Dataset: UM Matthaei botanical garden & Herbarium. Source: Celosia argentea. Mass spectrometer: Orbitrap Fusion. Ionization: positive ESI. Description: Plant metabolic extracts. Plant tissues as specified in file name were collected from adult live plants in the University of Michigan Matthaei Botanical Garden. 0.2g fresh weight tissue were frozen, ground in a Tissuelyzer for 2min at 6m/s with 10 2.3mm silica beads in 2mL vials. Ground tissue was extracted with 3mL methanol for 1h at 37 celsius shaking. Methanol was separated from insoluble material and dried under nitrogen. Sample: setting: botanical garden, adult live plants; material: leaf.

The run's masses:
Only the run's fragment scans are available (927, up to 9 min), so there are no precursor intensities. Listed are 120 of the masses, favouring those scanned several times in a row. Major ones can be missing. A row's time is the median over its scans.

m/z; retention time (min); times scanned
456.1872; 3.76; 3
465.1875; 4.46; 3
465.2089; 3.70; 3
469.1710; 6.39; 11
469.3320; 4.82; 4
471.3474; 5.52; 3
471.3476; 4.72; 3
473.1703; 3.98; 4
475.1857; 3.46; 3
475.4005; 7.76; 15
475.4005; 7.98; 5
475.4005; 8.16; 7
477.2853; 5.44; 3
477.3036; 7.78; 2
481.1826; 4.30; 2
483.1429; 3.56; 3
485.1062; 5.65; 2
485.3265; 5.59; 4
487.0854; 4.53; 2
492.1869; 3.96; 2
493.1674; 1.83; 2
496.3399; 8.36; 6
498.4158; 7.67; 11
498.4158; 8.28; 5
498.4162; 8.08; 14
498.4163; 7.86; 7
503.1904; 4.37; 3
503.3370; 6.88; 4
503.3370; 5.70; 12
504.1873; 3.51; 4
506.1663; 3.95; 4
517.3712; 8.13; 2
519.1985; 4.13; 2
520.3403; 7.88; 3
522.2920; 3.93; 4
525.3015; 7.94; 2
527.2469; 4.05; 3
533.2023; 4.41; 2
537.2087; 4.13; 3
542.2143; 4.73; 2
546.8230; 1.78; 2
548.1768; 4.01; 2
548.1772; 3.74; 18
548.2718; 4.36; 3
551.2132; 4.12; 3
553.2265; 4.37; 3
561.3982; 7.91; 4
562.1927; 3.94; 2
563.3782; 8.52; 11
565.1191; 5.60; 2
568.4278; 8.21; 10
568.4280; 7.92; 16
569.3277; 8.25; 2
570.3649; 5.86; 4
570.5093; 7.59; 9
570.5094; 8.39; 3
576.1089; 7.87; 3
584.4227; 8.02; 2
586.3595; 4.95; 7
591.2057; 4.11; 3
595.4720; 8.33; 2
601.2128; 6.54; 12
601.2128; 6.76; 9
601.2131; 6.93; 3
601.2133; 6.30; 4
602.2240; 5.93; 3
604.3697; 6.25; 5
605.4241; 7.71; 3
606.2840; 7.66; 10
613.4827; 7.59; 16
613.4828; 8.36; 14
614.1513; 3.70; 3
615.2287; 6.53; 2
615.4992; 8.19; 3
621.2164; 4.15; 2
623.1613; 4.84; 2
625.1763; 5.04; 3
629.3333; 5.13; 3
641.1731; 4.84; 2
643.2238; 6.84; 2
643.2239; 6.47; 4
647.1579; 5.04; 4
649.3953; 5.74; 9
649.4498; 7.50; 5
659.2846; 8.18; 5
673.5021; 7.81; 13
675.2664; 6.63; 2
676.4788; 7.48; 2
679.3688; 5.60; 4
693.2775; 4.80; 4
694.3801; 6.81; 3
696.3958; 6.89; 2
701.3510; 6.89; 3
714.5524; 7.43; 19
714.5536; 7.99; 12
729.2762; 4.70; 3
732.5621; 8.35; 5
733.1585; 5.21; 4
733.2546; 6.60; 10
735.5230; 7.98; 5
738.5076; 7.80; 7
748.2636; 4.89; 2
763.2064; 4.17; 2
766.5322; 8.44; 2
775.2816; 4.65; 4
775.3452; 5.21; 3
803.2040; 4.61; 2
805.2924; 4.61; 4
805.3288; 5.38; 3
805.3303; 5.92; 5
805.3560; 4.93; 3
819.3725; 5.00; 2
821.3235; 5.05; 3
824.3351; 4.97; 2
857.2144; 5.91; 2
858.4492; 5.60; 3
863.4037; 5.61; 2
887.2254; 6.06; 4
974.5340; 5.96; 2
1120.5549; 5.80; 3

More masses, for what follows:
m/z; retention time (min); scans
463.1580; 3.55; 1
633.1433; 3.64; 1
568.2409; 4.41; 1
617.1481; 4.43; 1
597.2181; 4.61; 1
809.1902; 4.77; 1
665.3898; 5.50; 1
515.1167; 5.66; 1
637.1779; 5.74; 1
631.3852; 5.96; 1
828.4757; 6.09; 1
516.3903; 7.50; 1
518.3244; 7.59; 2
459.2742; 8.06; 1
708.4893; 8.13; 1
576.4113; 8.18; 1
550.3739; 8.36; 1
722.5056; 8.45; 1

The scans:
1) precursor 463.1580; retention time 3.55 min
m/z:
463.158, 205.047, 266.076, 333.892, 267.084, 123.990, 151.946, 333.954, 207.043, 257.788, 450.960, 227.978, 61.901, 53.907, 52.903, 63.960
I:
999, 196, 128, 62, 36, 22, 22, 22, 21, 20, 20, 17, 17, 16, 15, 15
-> [M+Na]+ of C21H28O10; best candidate, uncertain: COc1cc(C(O)C(CO)Oc2c(OC)cc(C(O)C(O)CO)cc2OC)ccc1O. A better scan would help confirm this. Confidence 0.58.
Peaks:
- 205.047 C9H10NaO4+
- 207.043 C12H8NaO2+
- 266.076 C11H15NaO6+•
- 267.084 C11H16NaO6+
- 463.158 C21H28NaO10+ (precursor)
Chance of each structure for C21H28O10 [M+Na]+:
- COc1cc(C(O)C(CO)Oc2c(OC)cc(C(O)C(O)CO)cc2OC)ccc1O 0.58
- not listed 0.42

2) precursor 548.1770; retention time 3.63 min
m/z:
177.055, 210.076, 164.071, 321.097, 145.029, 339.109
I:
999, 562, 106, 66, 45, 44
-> [M+H]+ of C26H29NO12; a weak lead is COC(=O)C1Cc2cc(O)c(OC3OC(CO)C(O)C(O)C3O)cc2N1C(=O)C=Cc1ccc(O)c(OC)c1 or something close to it. Confidence 0.51. Likely class: Organooxygen compounds.
Peaks:
- 145.029 C9H5O2+
- 164.071 C9H10NO2+
- 177.055 C10H9O3+
- 210.076 C10H12NO4+
- 321.097 C16H17O7+
- 339.109 C16H19O8+

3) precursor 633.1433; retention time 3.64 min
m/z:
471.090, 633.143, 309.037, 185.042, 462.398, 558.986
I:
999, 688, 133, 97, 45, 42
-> Likely kaempferol 3,7-di-O-glucoside, O=c1c(OC2OC(CO)C(O)C(O)C2O)c(-c2ccc(O)cc2)oc2cc(OC3OC(CO)C(O)C(O)C3O)cc(O)c12 or a close isomer (C27H30O16, [M+Na]+). Confidence 0.76. Likely class: Flavonoids.
Peaks:
- 185.042 C6H10NaO5+
- 309.037 C15H10NaO6+
- 471.090 C21H20NaO11+
- 633.143 C27H30NaO16+ (precursor)
Chance of each structure for C27H30O16 [M+Na]+:
- kaempferol 3,7-di-O-glucoside, O=c1c(OC2OC(CO)C(O)C(O)C2O)c(-c2ccc(O)cc2)oc2cc(OC3OC(CO)C(O)C(O)C3O)cc(O)c12 0.16
- Cyanidin-3,5-di-O-glucoside, [O-]c1cc(-c2[o+]c3cc(O)cc(OC4OC(CO)C(O)C(O)C4O)c3cc2OC2OC(CO)C(O)C(O)C2O)ccc1O 0.10
- not listed 0.74

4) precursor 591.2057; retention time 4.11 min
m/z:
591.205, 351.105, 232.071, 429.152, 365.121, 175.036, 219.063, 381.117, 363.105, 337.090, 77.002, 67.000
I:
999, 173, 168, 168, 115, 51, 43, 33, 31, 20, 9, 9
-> [M+Na]+ of C27H36O13; a weak lead is Citrusin B, COc1cc(C(O)C(CO)Oc2c(OC)cc(C=CCO)cc2OC)ccc1OC1OC(CO)C(O)C(O)C1O or something close to it. Confidence 0.61. Likely class: Lignan glycosides.
Peaks:
- 175.036 C8H8NaO3+
- 219.063 C10H12NaO4+
- 232.071 C11H13NaO4+•
- 337.090 C14H18NaO8+
- 351.105 C15H20NaO8+
- 363.105 C16H20NaO8+
- 365.121 C16H22NaO8+
- 381.117 C16H22NaO9+
- 429.152 C21H26NaO8+
- 591.205 C27H36NaO13+ (precursor)

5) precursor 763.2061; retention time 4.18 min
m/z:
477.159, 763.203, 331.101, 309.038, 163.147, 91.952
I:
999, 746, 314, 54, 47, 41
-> [M+Na]+ of C33H40O19: Clitorin, CC1OC(OCC2OC(Oc3c(-c4ccc(O)cc4)oc4cc(O)cc(O)c4c3=O)C(OC3OC(C)C(O)C(O)C3O)C(O)C2O)C(O)C(O)C1O, or an isomer much like it. Confidence 0.97. Likely class: Flavonoids.
Peaks:
- 309.038 C15H10NaO6+
- 331.101 C12H20NaO9+
- 477.159 C18H30NaO13+
- 763.203 C33H40NaO19+ (precursor)
Chance of each structure for C33H40O19 [M+Na]+:
- Clitorin, CC1OC(OCC2OC(Oc3c(-c4ccc(O)cc4)oc4cc(O)cc(O)c4c3=O)C(OC3OC(C)C(O)C(O)C3O)C(O)C2O)C(O)C(O)C1O 0.22
- CC1OC(OCC2OC(Oc3c(-c4ccc(O)cc4)oc4cc(O)cc(O)c4c3=O)C(O)C(OC3OC(C)C(O)C(O)C3O)C2O)C(O)C(O)C1O 0.09
- not listed 0.69

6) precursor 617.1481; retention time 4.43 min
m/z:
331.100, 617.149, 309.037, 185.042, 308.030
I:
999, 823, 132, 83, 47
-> Likely kaempferol-3-O-rutinoside, CC1OC(OCC2OC(Oc3c(-c4ccc(O)cc4)oc4cc(O)cc(O)c4c3=O)C(O)C(O)C2O)C(O)C(O)C1O or a close isomer (C27H30O15, [M+Na]+). Confidence 0.81. Likely class: Flavonoids.
Peaks:
- 185.042 C6H10NaO5+
- 309.037 C15H10NaO6+
- 331.100 C12H20NaO9+
- 617.149 C27H30NaO15+ (precursor)

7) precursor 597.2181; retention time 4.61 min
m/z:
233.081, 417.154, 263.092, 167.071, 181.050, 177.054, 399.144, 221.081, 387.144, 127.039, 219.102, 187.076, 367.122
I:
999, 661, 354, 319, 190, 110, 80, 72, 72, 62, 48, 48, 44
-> [M+H]+ of C28H36O14; a weak lead is COc1cc(C(=O)C2COC(c3cc(OC)c(OC4OC(CO)C(O)C(O)C4O)c(OC)c3)C2CO)cc(OC)c1O or something close to it. Confidence 0.51. Likely class: Lignan glycosides.
Peaks:
- 127.039 C6H7O3+
- 167.071 C9H11O3+
- 181.050 C9H9O4+
- 187.076 C12H11O2+
- 219.102 C13H15O3+
- 221.081 C12H13O4+
- 233.081 C13H13O4+
- 263.092 C14H15O5+
- 367.122 C14H23O11+
- 387.144 C21H23O7+
- 399.144 C22H23O7+
- 417.154 C22H25O8+

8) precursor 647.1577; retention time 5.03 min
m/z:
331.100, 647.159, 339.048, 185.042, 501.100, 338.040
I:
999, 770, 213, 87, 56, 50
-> Likely isorhamnetin-3-O-rutinoside, COc1cc(-c2oc3cc(O)cc(O)c3c(=O)c2OC2OC(COC3OC(C)C(O)C(O)C3O)C(O)C(O)C2O)ccc1O or a close isomer (C28H32O16, [M+Na]+). Confidence 0.88. Likely class: Flavonoids.
Peaks:
- 185.042 C6H10NaO5+
- 331.100 C12H20NaO9+
- 339.048 C16H12NaO7+
- 501.100 C22H22NaO12+
- 647.159 C28H32NaO16+ (precursor)

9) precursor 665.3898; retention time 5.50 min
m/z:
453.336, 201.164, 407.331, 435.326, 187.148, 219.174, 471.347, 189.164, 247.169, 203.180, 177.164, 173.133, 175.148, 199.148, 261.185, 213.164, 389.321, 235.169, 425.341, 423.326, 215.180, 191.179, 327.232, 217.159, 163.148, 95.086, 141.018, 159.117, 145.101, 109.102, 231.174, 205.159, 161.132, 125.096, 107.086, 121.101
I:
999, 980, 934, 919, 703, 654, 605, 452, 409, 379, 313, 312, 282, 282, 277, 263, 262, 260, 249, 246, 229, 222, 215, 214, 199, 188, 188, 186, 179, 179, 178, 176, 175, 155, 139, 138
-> [M+H]+ of C36H56O11; a weak lead is CC1(C)CCC2(C(=O)O)CCC3(C)C(=CCC4C5(C)CC(O)C(OC6OC(C(=O)O)C(O)C(O)C6O)C(C)(CO)C5CCC43C)C2C1 or something close to it. Confidence 0.52.
Peaks:
- 95.086 C7H11+
- 107.086 C8H11+
- 109.102 C8H13+
- 121.101 C9H13+
- 125.096 C8H13O+
- 141.018 C6H5O4+
- 145.101 C11H13+
- 159.117 C12H15+
- 161.132 C12H17+
- 163.148 C12H19+
- 173.133 C13H17+
- 175.148 C13H19+
- 177.164 C13H21+
- 187.148 C14H19+
- 189.164 C14H21+
- 191.179 C14H23+
- 199.148 C15H19+
- 201.164 C15H21+
- 203.180 C15H23+
- 205.159 C14H21O+
- 213.164 C16H21+
- 215.180 C16H23+
- 217.159 C15H21O+
- 219.174 C15H23O+
- 231.174 C16H23O+
- 235.169 C15H23O2+
- 247.169 C16H23O2+
- 261.185 C17H25O2+
- 327.232 C22H31O2+
- 389.321 C29H41+
- 407.331 C29H43O+
- 423.326 C29H43O2+
- 425.341 C29H45O2+
- 435.326 C30H43O2+
- 453.336 C30H45O3+
- 471.347 C30H47O4+

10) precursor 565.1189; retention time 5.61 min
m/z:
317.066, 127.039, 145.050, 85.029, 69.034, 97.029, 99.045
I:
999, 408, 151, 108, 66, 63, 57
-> [M+H]+ of C25H24O15: Isorhamnetin 3-(6''-malonylglucoside), COc1cc(-c2oc3cc(O)cc(O)c3c(=O)c2OC2OC(COC(=O)CC(=O)O)C(O)C(O)C2O)ccc1O, or an isomer much like it. Confidence 0.91. Likely class: Flavonoids.
Peaks:
- 69.034 C4H5O+
- 85.029 C4H5O2+
- 97.029 C5H5O2+
- 99.045 C5H7O2+
- 127.039 C6H7O3+
- 145.050 C6H9O4+
- 317.066 C16H13O7+
Chance of each structure for C25H24O15 [M+H]+:
- Isorhamnetin 3-(6''-malonylglucoside), COc1cc(-c2oc3cc(O)cc(O)c3c(=O)c2OC2OC(COC(=O)CC(=O)O)C(O)C(O)C2O)ccc1O 0.24
- not listed 0.76

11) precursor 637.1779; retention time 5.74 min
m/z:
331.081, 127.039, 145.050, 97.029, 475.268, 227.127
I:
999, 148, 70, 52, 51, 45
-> [M+H]+ of C29H32O16; a weak lead is viscumneoside IV, COc1cc(O)c2c(=O)c(OC3OC(COC(=O)CC(C)(O)CC(=O)O)C(O)C(O)C3O)c(-c3ccc(O)c(OC)c3)oc2c1 or something close to it. Confidence 0.51.
Peaks:
- 97.029 C5H5O2+
- 127.039 C6H7O3+
- 145.050 C6H9O4+
- 227.127 C12H19O4+
- 331.081 C17H15O7+
Chance of each structure for C29H32O16 [M+H]+:
- viscumneoside IV, COc1cc(O)c2c(=O)c(OC3OC(COC(=O)CC(C)(O)CC(=O)O)C(O)C(O)C3O)c(-c3ccc(O)c(OC)c3)oc2c1 0.15
- COc1cc(O)c2c(=O)c(OC3OC(CO)C(O)C(OC(=O)CC(C)(O)CC(=O)O)C3O)c(-c3ccc(O)c(OC)c3)oc2c1 0.03
- not listed 0.82

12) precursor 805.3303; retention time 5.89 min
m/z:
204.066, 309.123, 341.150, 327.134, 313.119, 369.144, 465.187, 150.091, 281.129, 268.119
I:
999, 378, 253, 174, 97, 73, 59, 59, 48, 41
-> [M+H]+ of C41H48N4O13; a weak lead is Ep-PxB-5, C=CC1=C(C)C(=Cc2[nH]c(C3c4[nH]c(Cc5[nH]c(C=O)c(C)c5CCOC5OC(CO)C(O)C(O)C5O)c(C)c4C(=O)C3C(=O)OC)c(CCC(=O)O)c2C)NC1=O or something close to it. A better scan would help confirm this. Confidence 0.62.
Peaks:
- 150.091 C9H12NO+
- 204.066 C11H10NO3+
- 268.119 C13H18NO5+
- 281.129 C17H17N2O2+
- 309.123 C18H17N2O3+
- 313.119 C17H17N2O4+
- 327.134 C18H19N2O4+
- 341.150 C19H21N2O4+
- 369.144 C20H21N2O5+
- 465.187 C22H29N2O9+

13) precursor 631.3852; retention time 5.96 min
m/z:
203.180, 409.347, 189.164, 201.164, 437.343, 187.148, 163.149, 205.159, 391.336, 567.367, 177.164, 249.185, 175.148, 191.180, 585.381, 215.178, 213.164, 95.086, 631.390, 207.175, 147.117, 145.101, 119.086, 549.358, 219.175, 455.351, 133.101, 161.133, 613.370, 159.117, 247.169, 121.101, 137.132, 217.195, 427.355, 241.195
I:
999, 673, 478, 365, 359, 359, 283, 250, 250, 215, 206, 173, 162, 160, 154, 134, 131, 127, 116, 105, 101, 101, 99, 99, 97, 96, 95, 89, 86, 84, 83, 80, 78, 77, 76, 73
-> [M+H-H2O]+ of C36H56O10; a weak lead is CC1(C)CCC2(C(=O)O)CCC3(C)C(=CCC4C5(C)CCC(OC6OC(C(=O)O)C(O)C(O)C6O)C(C)(CO)C5CCC43C)C2C1 or something close to it. Confidence 0.57.
Peaks:
- 95.086 C7H11+
- 119.086 C9H11+
- 121.101 C9H13+
- 133.101 C10H13+
- 137.132 C10H17+
- 145.101 C11H13+
- 147.117 C11H15+
- 159.117 C12H15+
- 161.133 C12H17+
- 163.149 C12H19+
- 175.148 C13H19+
- 177.164 C13H21+
- 187.148 C14H19+
- 189.164 C14H21+
- 191.180 C14H23+
- 201.164 C15H21+
- 203.180 C15H23+
- 205.159 C14H21O+
- 207.175 C14H23O+
- 213.164 C16H21+
- 217.195 C16H25+
- 219.175 C15H23O+
- 241.195 C18H25+
- 247.169 C16H23O2+
- 249.185 C16H25O2+
- 391.336 C29H43+
- 409.347 C29H45O+
- 437.343 C30H45O2+
- 455.351 C30H47O3+
- 549.358 C35H49O5+
- 567.367 C35H51O6+ (loss of CH2O2 + H2O)
- 585.381 C35H53O7+ (loss of CH2O2)
- 631.390 C36H55O9+ (precursor)
Chance of each structure for C36H56O10 [M+H-H2O]+:
- CC1(C)CCC2(C(=O)O)CCC3(C)C(=CCC4C5(C)CCC(OC6OC(C(=O)O)C(O)C(O)C6O)C(C)(CO)C5CCC43C)C2C1 0.13
- not listed 0.87

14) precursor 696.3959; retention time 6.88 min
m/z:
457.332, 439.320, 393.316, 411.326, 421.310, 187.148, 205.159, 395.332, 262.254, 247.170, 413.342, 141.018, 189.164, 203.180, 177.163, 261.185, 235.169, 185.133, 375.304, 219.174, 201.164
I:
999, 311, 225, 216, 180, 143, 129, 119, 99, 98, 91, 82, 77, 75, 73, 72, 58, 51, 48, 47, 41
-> Likely Medicagenic acid 3-O-b-glucuronide, CC1(C)CCC2(C(=O)O)CCC3(C)C(=CCC4C5(C)CC(O)C(OC6OC(C(=O)O)C(O)C(O)C6O)C(C)(C(=O)O)C5CCC43C)C2C1 or a close isomer (C36H54O12, [M+NH4]+). Confidence 0.79.
Peaks:
- 141.018 C6H5O4+
- 177.163 C13H21+
- 185.133 C14H17+
- 187.148 C14H19+
- 189.164 C14H21+
- 201.164 C15H21+
- 203.180 C15H23+
- 205.159 C14H21O+
- 219.174 C15H23O+
- 235.169 C15H23O2+
- 247.170 C16H23O2+
- 261.185 C17H25O2+
- 262.254 C18H32N+
- 375.304 C28H39+
- 393.316 C28H41O+
- 395.332 C28H43O+
- 411.326 C28H43O2+
- 413.342 C28H45O2+
- 421.310 C29H41O2+
- 439.320 C29H43O3+
- 457.332 C29H45O4+
Chance of each structure for C36H54O12 [M+NH4]+:
- Medicagenic acid 3-O-b-glucuronide, CC1(C)CCC2(C(=O)O)CCC3(C)C(=CCC4C5(C)CC(O)C(OC6OC(C(=O)O)C(O)C(O)C6O)C(C)(C(=O)O)C5CCC43C)C2C1 0.10
- not listed 0.90

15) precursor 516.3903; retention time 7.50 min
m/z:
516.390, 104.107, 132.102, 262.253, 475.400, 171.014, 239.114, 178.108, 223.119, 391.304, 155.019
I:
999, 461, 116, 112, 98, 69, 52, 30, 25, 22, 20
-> [M+H]+ of C28H53NO7; a weak lead is LDGCC 18:1, CCCCCCCCC=CCCCCCCCC(=O)OCC(O)COC(OCC[N+](C)(C)C)C(=O)[O-] or something close to it. A better scan would help confirm this. Confidence 0.58.
Peaks:
- 104.107 C5H14NO+
- 132.102 C6H14NO2+
- 178.108 C7H16NO4+
- 223.119 C9H19O6+
- 262.253 C18H32N+
- 391.304 C21H43O6+
- 516.390 C28H54NO7+ (precursor)

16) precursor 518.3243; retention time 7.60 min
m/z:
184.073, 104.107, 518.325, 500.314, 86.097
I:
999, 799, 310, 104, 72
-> LPC 18:3, C26H48NO7P, [M+H]+; lysophosphatidylcholine by its class-specific fragments.
Peaks:
- 86.097 C5H12N+
- 104.107 C5H14NO+
- 184.073 C5H15NO4P+
- 500.314 C26H47NO6P+ (loss of H2O)
- 518.325 C26H49NO7P+ (precursor)

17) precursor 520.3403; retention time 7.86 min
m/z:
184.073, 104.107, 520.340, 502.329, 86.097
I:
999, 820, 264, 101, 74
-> [M+H]+ of LPC 18:2, C26H50NO7P (rule-based lipid annotation). Double-bond position and branching are not determined.
Peaks:
- 86.097 C5H12N+
- 104.107 C5H14NO+
- 184.073 C5H15NO4P+
- 502.329 C26H49NO6P+ (loss of H2O)
- 520.340 C26H51NO7P+ (precursor)

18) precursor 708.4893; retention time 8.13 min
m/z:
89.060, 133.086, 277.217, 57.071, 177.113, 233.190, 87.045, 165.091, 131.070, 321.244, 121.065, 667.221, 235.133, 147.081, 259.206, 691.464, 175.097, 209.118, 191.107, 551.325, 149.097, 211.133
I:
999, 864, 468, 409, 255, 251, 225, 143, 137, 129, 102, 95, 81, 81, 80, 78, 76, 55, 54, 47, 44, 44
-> [M+NH4]+ of C36H66O12; best candidate, uncertain: Octoxynol-11, CC(C)(C)CC(C)(C)c1ccc(OCCOCCOCCOCCOCCOCCOCCOCCOCCOCCOCCO)cc1. Confidence 0.56.
Peaks:
- 57.071 C4H9+
- 87.045 C4H7O2+
- 89.060 C4H9O2+
- 121.065 C8H9O+
- 131.070 C6H11O3+
- 133.086 C6H13O3+
- 147.081 C10H11O+
- 149.097 C10H13O+
- 165.091 C10H13O2+
- 175.097 C8H15O4+
- 177.113 C8H17O4+
- 191.107 C12H15O2+
- 209.118 C12H17O3+
- 211.133 C12H19O3+
- 233.190 C16H25O+
- 235.133 C14H19O3+
- 259.206 C18H27O+
- 277.217 C18H29O2+
- 321.244 C20H33O3+
- 691.464 C36H67O12+ (loss of NH3)
Chance of each structure for C36H66O12 [M+NH4]+:
- Octoxynol-11, CC(C)(C)CC(C)(C)c1ccc(OCCOCCOCCOCCOCCOCCOCCOCCOCCOCCOCCO)cc1 0.56
- CCCCCCCCc1ccc(OCCOCCOCCOCCOCCOCCOCCOCCOCCOCCOCCO)cc1 0.08
- not listed 0.36

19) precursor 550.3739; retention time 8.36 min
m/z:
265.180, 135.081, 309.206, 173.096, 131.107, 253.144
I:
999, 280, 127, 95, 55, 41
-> [M+NH4]+ of C31H48O7; best candidate, uncertain: CCCCOCCOCC(O)COc1ccc(C(C)(C)c2ccc(OCC(O)COCCCC)cc2)cc1. Confidence 0.65. Likely class: Benzene and substituted derivatives.
Peaks:
- 131.107 C7H15O2+
- 135.081 C9H11O+
- 173.096 C12H13O+
- 253.144 C14H21O4+
- 265.180 C16H25O3+
- 309.206 C18H29O4+
Chance of each structure for C31H48O7 [M+NH4]+:
- CCCCOCCOCC(O)COc1ccc(C(C)(C)c2ccc(OCC(O)COCCCC)cc2)cc1 0.65
- CC(C)COCCOCC(O)COc1ccc(C(C)(C)c2ccc(OCC(O)COCC(C)C)cc2)cc1 (in silico) 0.03
- not listed 0.32

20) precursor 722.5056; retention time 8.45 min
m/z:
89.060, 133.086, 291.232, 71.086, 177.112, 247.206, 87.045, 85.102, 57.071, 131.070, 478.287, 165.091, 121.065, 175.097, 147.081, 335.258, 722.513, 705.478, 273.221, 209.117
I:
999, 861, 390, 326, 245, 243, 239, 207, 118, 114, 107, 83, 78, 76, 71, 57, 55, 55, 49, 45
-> [M+NH4]+ of C37H68O12; a weak lead is CCCCCCCCCc1ccc(OCCOCCOCCOCCOCCOCCOCCOCCOCCOCCOCCO)cc1 or something close to it. Confidence 0.52. Likely class: Phenol ethers.
Peaks:
- 57.071 C4H9+
- 71.086 C5H11+
- 85.102 C6H13+
- 87.045 C4H7O2+
- 89.060 C4H9O2+
- 121.065 C8H9O+
- 131.070 C6H11O3+
- 133.086 C6H13O3+
- 147.081 C10H11O+
- 165.091 C10H13O2+
- 175.097 C8H15O4+
- 177.112 C8H17O4+
- 209.117 C12H17O3+
- 247.206 C17H27O+
- 273.221 C19H29O+
- 291.232 C19H31O2+
- 335.258 C21H35O3+
- 705.478 C37H69O12+ (loss of NH3)
- 722.513 C37H72NO12+ (precursor)
Chance of each structure for C37H68O12 [M+NH4]+:
- CCCCCCCCCc1ccc(OCCOCCOCCOCCOCCOCCOCCOCCOCCOCCOCCO)cc1 0.37
- CCCCCCC(C)(C)c1ccc(OCCOCCOCCOCCOCCOCCOCCOCCOCCOCCOCCO)cc1 0.11
- CCC(C)CCC(CC)c1ccc(OCCOCCOCCOCCOCCOCCOCCOCCOCCOCCOCCO)cc1 0.06
- not listed 0.46

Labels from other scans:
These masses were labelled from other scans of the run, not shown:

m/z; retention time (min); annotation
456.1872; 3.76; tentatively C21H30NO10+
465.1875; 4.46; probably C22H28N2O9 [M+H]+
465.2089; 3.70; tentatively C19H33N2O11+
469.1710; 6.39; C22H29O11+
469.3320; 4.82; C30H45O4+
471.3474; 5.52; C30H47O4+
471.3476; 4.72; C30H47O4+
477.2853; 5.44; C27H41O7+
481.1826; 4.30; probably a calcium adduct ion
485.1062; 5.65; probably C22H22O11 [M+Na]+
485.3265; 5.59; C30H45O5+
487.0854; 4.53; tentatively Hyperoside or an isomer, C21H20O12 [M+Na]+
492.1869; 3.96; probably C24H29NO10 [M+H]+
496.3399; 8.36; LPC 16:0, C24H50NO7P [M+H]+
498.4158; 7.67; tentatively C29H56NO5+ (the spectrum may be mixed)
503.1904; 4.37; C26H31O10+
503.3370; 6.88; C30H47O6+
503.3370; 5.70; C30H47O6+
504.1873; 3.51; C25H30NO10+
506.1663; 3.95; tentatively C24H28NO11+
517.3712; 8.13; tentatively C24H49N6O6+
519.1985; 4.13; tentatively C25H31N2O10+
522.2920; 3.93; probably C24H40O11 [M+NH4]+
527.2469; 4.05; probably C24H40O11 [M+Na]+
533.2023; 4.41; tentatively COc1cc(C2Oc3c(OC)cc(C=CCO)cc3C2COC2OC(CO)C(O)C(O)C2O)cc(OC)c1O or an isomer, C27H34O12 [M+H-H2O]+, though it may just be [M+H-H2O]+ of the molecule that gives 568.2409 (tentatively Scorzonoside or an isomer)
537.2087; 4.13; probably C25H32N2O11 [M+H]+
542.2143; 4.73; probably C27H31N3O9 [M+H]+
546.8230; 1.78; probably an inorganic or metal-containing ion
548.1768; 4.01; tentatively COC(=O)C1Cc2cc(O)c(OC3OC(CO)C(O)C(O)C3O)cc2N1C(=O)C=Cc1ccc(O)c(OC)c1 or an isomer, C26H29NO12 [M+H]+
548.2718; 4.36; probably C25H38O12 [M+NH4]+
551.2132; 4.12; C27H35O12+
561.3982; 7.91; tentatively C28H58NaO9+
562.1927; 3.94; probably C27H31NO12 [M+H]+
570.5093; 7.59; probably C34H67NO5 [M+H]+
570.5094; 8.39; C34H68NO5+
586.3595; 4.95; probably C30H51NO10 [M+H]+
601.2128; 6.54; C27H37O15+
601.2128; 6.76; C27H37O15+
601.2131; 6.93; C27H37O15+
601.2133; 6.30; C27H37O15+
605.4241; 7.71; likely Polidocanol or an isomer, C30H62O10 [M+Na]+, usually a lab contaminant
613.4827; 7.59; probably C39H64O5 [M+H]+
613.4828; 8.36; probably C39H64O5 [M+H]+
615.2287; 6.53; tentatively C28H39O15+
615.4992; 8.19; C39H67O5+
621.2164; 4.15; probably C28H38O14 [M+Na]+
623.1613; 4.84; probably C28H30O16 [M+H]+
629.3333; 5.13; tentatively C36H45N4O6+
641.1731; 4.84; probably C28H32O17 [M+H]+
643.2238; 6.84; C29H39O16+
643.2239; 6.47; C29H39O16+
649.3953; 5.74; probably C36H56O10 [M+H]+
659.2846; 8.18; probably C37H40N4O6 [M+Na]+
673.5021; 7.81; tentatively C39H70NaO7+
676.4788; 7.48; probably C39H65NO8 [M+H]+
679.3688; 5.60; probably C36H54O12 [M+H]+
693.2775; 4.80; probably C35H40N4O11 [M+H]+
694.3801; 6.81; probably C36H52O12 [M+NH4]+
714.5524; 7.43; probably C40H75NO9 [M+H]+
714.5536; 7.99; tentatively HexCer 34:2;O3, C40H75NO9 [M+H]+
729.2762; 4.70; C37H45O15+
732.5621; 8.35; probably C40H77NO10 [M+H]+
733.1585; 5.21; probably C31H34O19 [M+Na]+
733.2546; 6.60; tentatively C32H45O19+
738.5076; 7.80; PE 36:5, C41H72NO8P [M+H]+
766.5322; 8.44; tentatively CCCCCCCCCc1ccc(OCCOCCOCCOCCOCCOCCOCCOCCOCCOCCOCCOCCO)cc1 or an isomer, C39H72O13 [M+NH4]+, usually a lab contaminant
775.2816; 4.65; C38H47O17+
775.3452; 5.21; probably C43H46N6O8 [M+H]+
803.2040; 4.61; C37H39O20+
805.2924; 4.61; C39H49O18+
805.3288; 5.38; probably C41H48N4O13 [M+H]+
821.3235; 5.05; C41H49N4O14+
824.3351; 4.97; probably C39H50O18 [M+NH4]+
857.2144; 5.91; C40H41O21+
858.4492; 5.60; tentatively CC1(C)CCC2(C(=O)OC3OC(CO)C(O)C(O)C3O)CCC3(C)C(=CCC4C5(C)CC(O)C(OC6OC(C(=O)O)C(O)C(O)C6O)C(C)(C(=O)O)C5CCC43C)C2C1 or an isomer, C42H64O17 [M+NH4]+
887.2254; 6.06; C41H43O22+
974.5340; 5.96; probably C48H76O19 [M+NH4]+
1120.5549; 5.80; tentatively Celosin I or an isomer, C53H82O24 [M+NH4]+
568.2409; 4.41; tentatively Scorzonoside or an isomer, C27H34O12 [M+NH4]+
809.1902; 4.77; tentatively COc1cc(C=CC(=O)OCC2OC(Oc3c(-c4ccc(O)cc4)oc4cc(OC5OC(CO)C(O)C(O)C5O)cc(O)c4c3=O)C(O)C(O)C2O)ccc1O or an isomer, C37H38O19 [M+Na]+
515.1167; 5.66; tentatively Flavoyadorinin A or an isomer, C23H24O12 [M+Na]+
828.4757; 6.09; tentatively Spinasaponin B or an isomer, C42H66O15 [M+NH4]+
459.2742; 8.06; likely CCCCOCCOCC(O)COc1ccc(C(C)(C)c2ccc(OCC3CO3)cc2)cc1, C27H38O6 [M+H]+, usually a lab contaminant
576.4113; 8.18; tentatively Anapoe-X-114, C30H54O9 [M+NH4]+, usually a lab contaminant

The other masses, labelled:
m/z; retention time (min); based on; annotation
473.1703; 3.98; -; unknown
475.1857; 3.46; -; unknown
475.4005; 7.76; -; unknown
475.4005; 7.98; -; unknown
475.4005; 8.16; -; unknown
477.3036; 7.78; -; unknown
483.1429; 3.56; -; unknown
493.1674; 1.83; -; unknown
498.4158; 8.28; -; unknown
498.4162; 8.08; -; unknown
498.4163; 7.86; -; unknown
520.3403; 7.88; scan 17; LPC 18:2, C26H50NO7P [M+H]+
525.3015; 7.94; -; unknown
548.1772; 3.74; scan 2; tentatively COC(=O)C1Cc2cc(O)c(OC3OC(CO)C(O)C(O)C3O)cc2N1C(=O)C=Cc1ccc(O)c(OC)c1 or an isomer, C26H29NO12 [M+H]+
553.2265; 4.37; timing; probably [M+Na]+ of the molecule that gives 548.2718 (C25H38O12)
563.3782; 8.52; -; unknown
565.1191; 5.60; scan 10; Isorhamnetin 3-(6''-malonylglucoside) or an isomer, C25H24O15 [M+H]+
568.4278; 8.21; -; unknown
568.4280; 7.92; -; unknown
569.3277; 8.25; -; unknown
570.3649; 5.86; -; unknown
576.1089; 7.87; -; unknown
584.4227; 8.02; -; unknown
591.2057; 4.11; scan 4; tentatively Citrusin B or an isomer, C27H36O13 [M+Na]+
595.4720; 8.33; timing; probably [M+H-H2O]+ of the molecule that gives 613.4828 (C39H64O5)
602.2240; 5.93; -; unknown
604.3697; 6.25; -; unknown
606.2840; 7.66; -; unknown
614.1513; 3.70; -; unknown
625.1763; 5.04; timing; probably [M+H]+ of the molecule that gives 647.1579 (likely isorhamnetin-3-O-rutinoside or an isomer)
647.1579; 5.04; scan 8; likely isorhamnetin-3-O-rutinoside or an isomer, C28H32O16 [M+Na]+
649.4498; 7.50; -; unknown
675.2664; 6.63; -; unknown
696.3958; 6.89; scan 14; likely Medicagenic acid 3-O-b-glucuronide or an isomer, C36H54O12 [M+NH4]+
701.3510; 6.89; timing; probably [M+Na]+ of the molecule that gives 696.3958 (likely Medicagenic acid 3-O-b-glucuronide or an isomer)
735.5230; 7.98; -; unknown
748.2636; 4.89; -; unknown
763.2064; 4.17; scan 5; Clitorin or an isomer, C33H40O19 [M+Na]+
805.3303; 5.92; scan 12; tentatively Ep-PxB-5 or an isomer, C41H48N4O13 [M+H]+
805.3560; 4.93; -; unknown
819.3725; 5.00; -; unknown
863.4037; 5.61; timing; probably [M+Na]+ of the molecule that gives 858.4492 (C42H64O17)
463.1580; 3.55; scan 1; tentatively COc1cc(C(O)C(CO)Oc2c(OC)cc(C(O)C(O)CO)cc2OC)ccc1O, C21H28O10 [M+Na]+
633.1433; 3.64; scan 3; likely kaempferol 3,7-di-O-glucoside or an isomer, C27H30O16 [M+Na]+
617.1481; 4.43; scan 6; likely kaempferol-3-O-rutinoside or an isomer, C27H30O15 [M+Na]+
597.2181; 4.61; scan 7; tentatively COc1cc(C(=O)C2COC(c3cc(OC)c(OC4OC(CO)C(O)C(O)C4O)c(OC)c3)C2CO)cc(OC)c1O or an isomer, C28H36O14 [M+H]+
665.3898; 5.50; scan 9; tentatively CC1(C)CCC2(C(=O)O)CCC3(C)C(=CCC4C5(C)CC(O)C(OC6OC(C(=O)O)C(O)C(O)C6O)C(C)(CO)C5CCC43C)C2C1 or an isomer, C36H56O11 [M+H]+
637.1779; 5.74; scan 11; tentatively viscumneoside IV or an isomer, C29H32O16 [M+H]+
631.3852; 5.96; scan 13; tentatively CC1(C)CCC2(C(=O)O)CCC3(C)C(=CCC4C5(C)CCC(OC6OC(C(=O)O)C(O)C(O)C6O)C(C)(CO)C5CCC43C)C2C1 or an isomer, C36H56O10 [M+H-H2O]+
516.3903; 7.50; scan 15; tentatively LDGCC 18:1 or an isomer, C28H53NO7 [M+H]+
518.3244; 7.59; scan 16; LPC 18:3, C26H48NO7P [M+H]+
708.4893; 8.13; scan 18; tentatively Octoxynol-11, C36H66O12 [M+NH4]+, usually a lab contaminant
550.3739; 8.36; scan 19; tentatively CCCCOCCOCC(O)COc1ccc(C(C)(C)c2ccc(OCC(O)COCCCC)cc2)cc1, C31H48O7 [M+NH4]+, usually a lab contaminant
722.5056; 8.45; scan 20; tentatively CCCCCCCCCc1ccc(OCCOCCOCCOCCOCCOCCOCCOCCOCCOCCOCCO)cc1 or an isomer, C37H68O12 [M+NH4]+, usually a lab contaminant

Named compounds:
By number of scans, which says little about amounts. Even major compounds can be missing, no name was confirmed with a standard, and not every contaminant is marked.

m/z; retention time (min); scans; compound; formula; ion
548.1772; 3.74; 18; tentatively COC(=O)C1Cc2cc(O)c(OC3OC(CO)C(O)C(O)C3O)cc2N1C(=O)C=Cc1ccc(O)c(OC)c1 or an isomer; C26H29NO12; [M+H]+
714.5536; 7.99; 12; tentatively HexCer 34:2;O3; C40H75NO9; [M+H]+
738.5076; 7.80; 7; PE 36:5; C41H72NO8P; [M+H]+
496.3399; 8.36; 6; LPC 16:0; C24H50NO7P; [M+H]+
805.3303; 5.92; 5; tentatively Ep-PxB-5 or an isomer; C41H48N4O13; [M+H]+
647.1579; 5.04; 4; likely isorhamnetin-3-O-rutinoside or an isomer; C28H32O16; [M+Na]+
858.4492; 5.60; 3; tentatively CC1(C)CCC2(C(=O)OC3OC(CO)C(O)C(O)C3O)CCC3(C)C(=CCC4C5(C)CC(O)C(OC6OC(C(=O)O)C(O)C(O)C6O)C(C)(C(=O)O)C5CCC43C)C2C1 or an isomer; C42H64O17; [M+NH4]+
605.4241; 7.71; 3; likely Polidocanol or an isomer, usually a lab contaminant; C30H62O10; [M+Na]+
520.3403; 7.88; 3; LPC 18:2; C26H50NO7P; [M+H]+
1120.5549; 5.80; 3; tentatively Celosin I or an isomer; C53H82O24; [M+NH4]+
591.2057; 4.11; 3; tentatively Citrusin B or an isomer; C27H36O13; [M+Na]+
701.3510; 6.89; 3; likely Medicagenic acid 3-O-b-glucuronide or an isomer; C36H54O12; probably [M+Na]+
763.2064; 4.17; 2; Clitorin or an isomer; C33H40O19; [M+Na]+
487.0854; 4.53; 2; tentatively Hyperoside or an isomer; C21H20O12; [M+Na]+
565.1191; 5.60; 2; Isorhamnetin 3-(6''-malonylglucoside) or an isomer; C25H24O15; [M+H]+
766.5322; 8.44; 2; tentatively CCCCCCCCCc1ccc(OCCOCCOCCOCCOCCOCCOCCOCCOCCOCCOCCOCCO)cc1 or an isomer, usually a lab contaminant; C39H72O13; [M+NH4]+
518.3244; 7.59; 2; LPC 18:3; C26H48NO7P; [M+H]+
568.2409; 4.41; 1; tentatively Scorzonoside or an isomer; C27H34O12; [M+NH4]+
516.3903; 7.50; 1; tentatively LDGCC 18:1 or an isomer; C28H53NO7; [M+H]+
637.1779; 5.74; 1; tentatively viscumneoside IV or an isomer; C29H32O16; [M+H]+
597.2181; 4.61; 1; tentatively COc1cc(C(=O)C2COC(c3cc(OC)c(OC4OC(CO)C(O)C(O)C4O)c(OC)c3)C2CO)cc(OC)c1O or an isomer; C28H36O14; [M+H]+
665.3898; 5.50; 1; tentatively CC1(C)CCC2(C(=O)O)CCC3(C)C(=CCC4C5(C)CC(O)C(OC6OC(C(=O)O)C(O)C(O)C6O)C(C)(CO)C5CCC43C)C2C1 or an isomer; C36H56O11; [M+H]+
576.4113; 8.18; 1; tentatively Anapoe-X-114, usually a lab contaminant; C30H54O9; [M+NH4]+
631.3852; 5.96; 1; tentatively CC1(C)CCC2(C(=O)O)CCC3(C)C(=CCC4C5(C)CCC(OC6OC(C(=O)O)C(O)C(O)C6O)C(C)(CO)C5CCC43C)C2C1 or an isomer; C36H56O10; [M+H-H2O]+
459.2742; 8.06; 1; likely CCCCOCCOCC(O)COc1ccc(C(C)(C)c2ccc(OCC3CO3)cc2)cc1, usually a lab contaminant; C27H38O6; [M+H]+
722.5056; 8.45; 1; tentatively CCCCCCCCCc1ccc(OCCOCCOCCOCCOCCOCCOCCOCCOCCOCCOCCO)cc1 or an isomer, usually a lab contaminant; C37H68O12; [M+NH4]+
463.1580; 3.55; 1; tentatively COc1cc(C(O)C(CO)Oc2c(OC)cc(C(O)C(O)CO)cc2OC)ccc1O; C21H28O10; [M+Na]+
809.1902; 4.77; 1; tentatively COc1cc(C=CC(=O)OCC2OC(Oc3c(-c4ccc(O)cc4)oc4cc(OC5OC(CO)C(O)C(O)C5O)cc(O)c4c3=O)C(O)C(O)C2O)ccc1O or an isomer; C37H38O19; [M+Na]+
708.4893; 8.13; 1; tentatively Octoxynol-11, usually a lab contaminant; C36H66O12; [M+NH4]+
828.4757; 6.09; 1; tentatively Spinasaponin B or an isomer; C42H66O15; [M+NH4]+
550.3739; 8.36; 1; tentatively CCCCOCCOCC(O)COc1ccc(C(C)(C)c2ccc(OCC(O)COCCCC)cc2)cc1, usually a lab contaminant; C31H48O7; [M+NH4]+
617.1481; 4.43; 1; likely kaempferol-3-O-rutinoside or an isomer; C27H30O15; [M+Na]+
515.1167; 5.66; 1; tentatively Flavoyadorinin A or an isomer; C23H24O12; [M+Na]+
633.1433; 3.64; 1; likely kaempferol 3,7-di-O-glucoside or an isomer; C27H30O16; [M+Na]+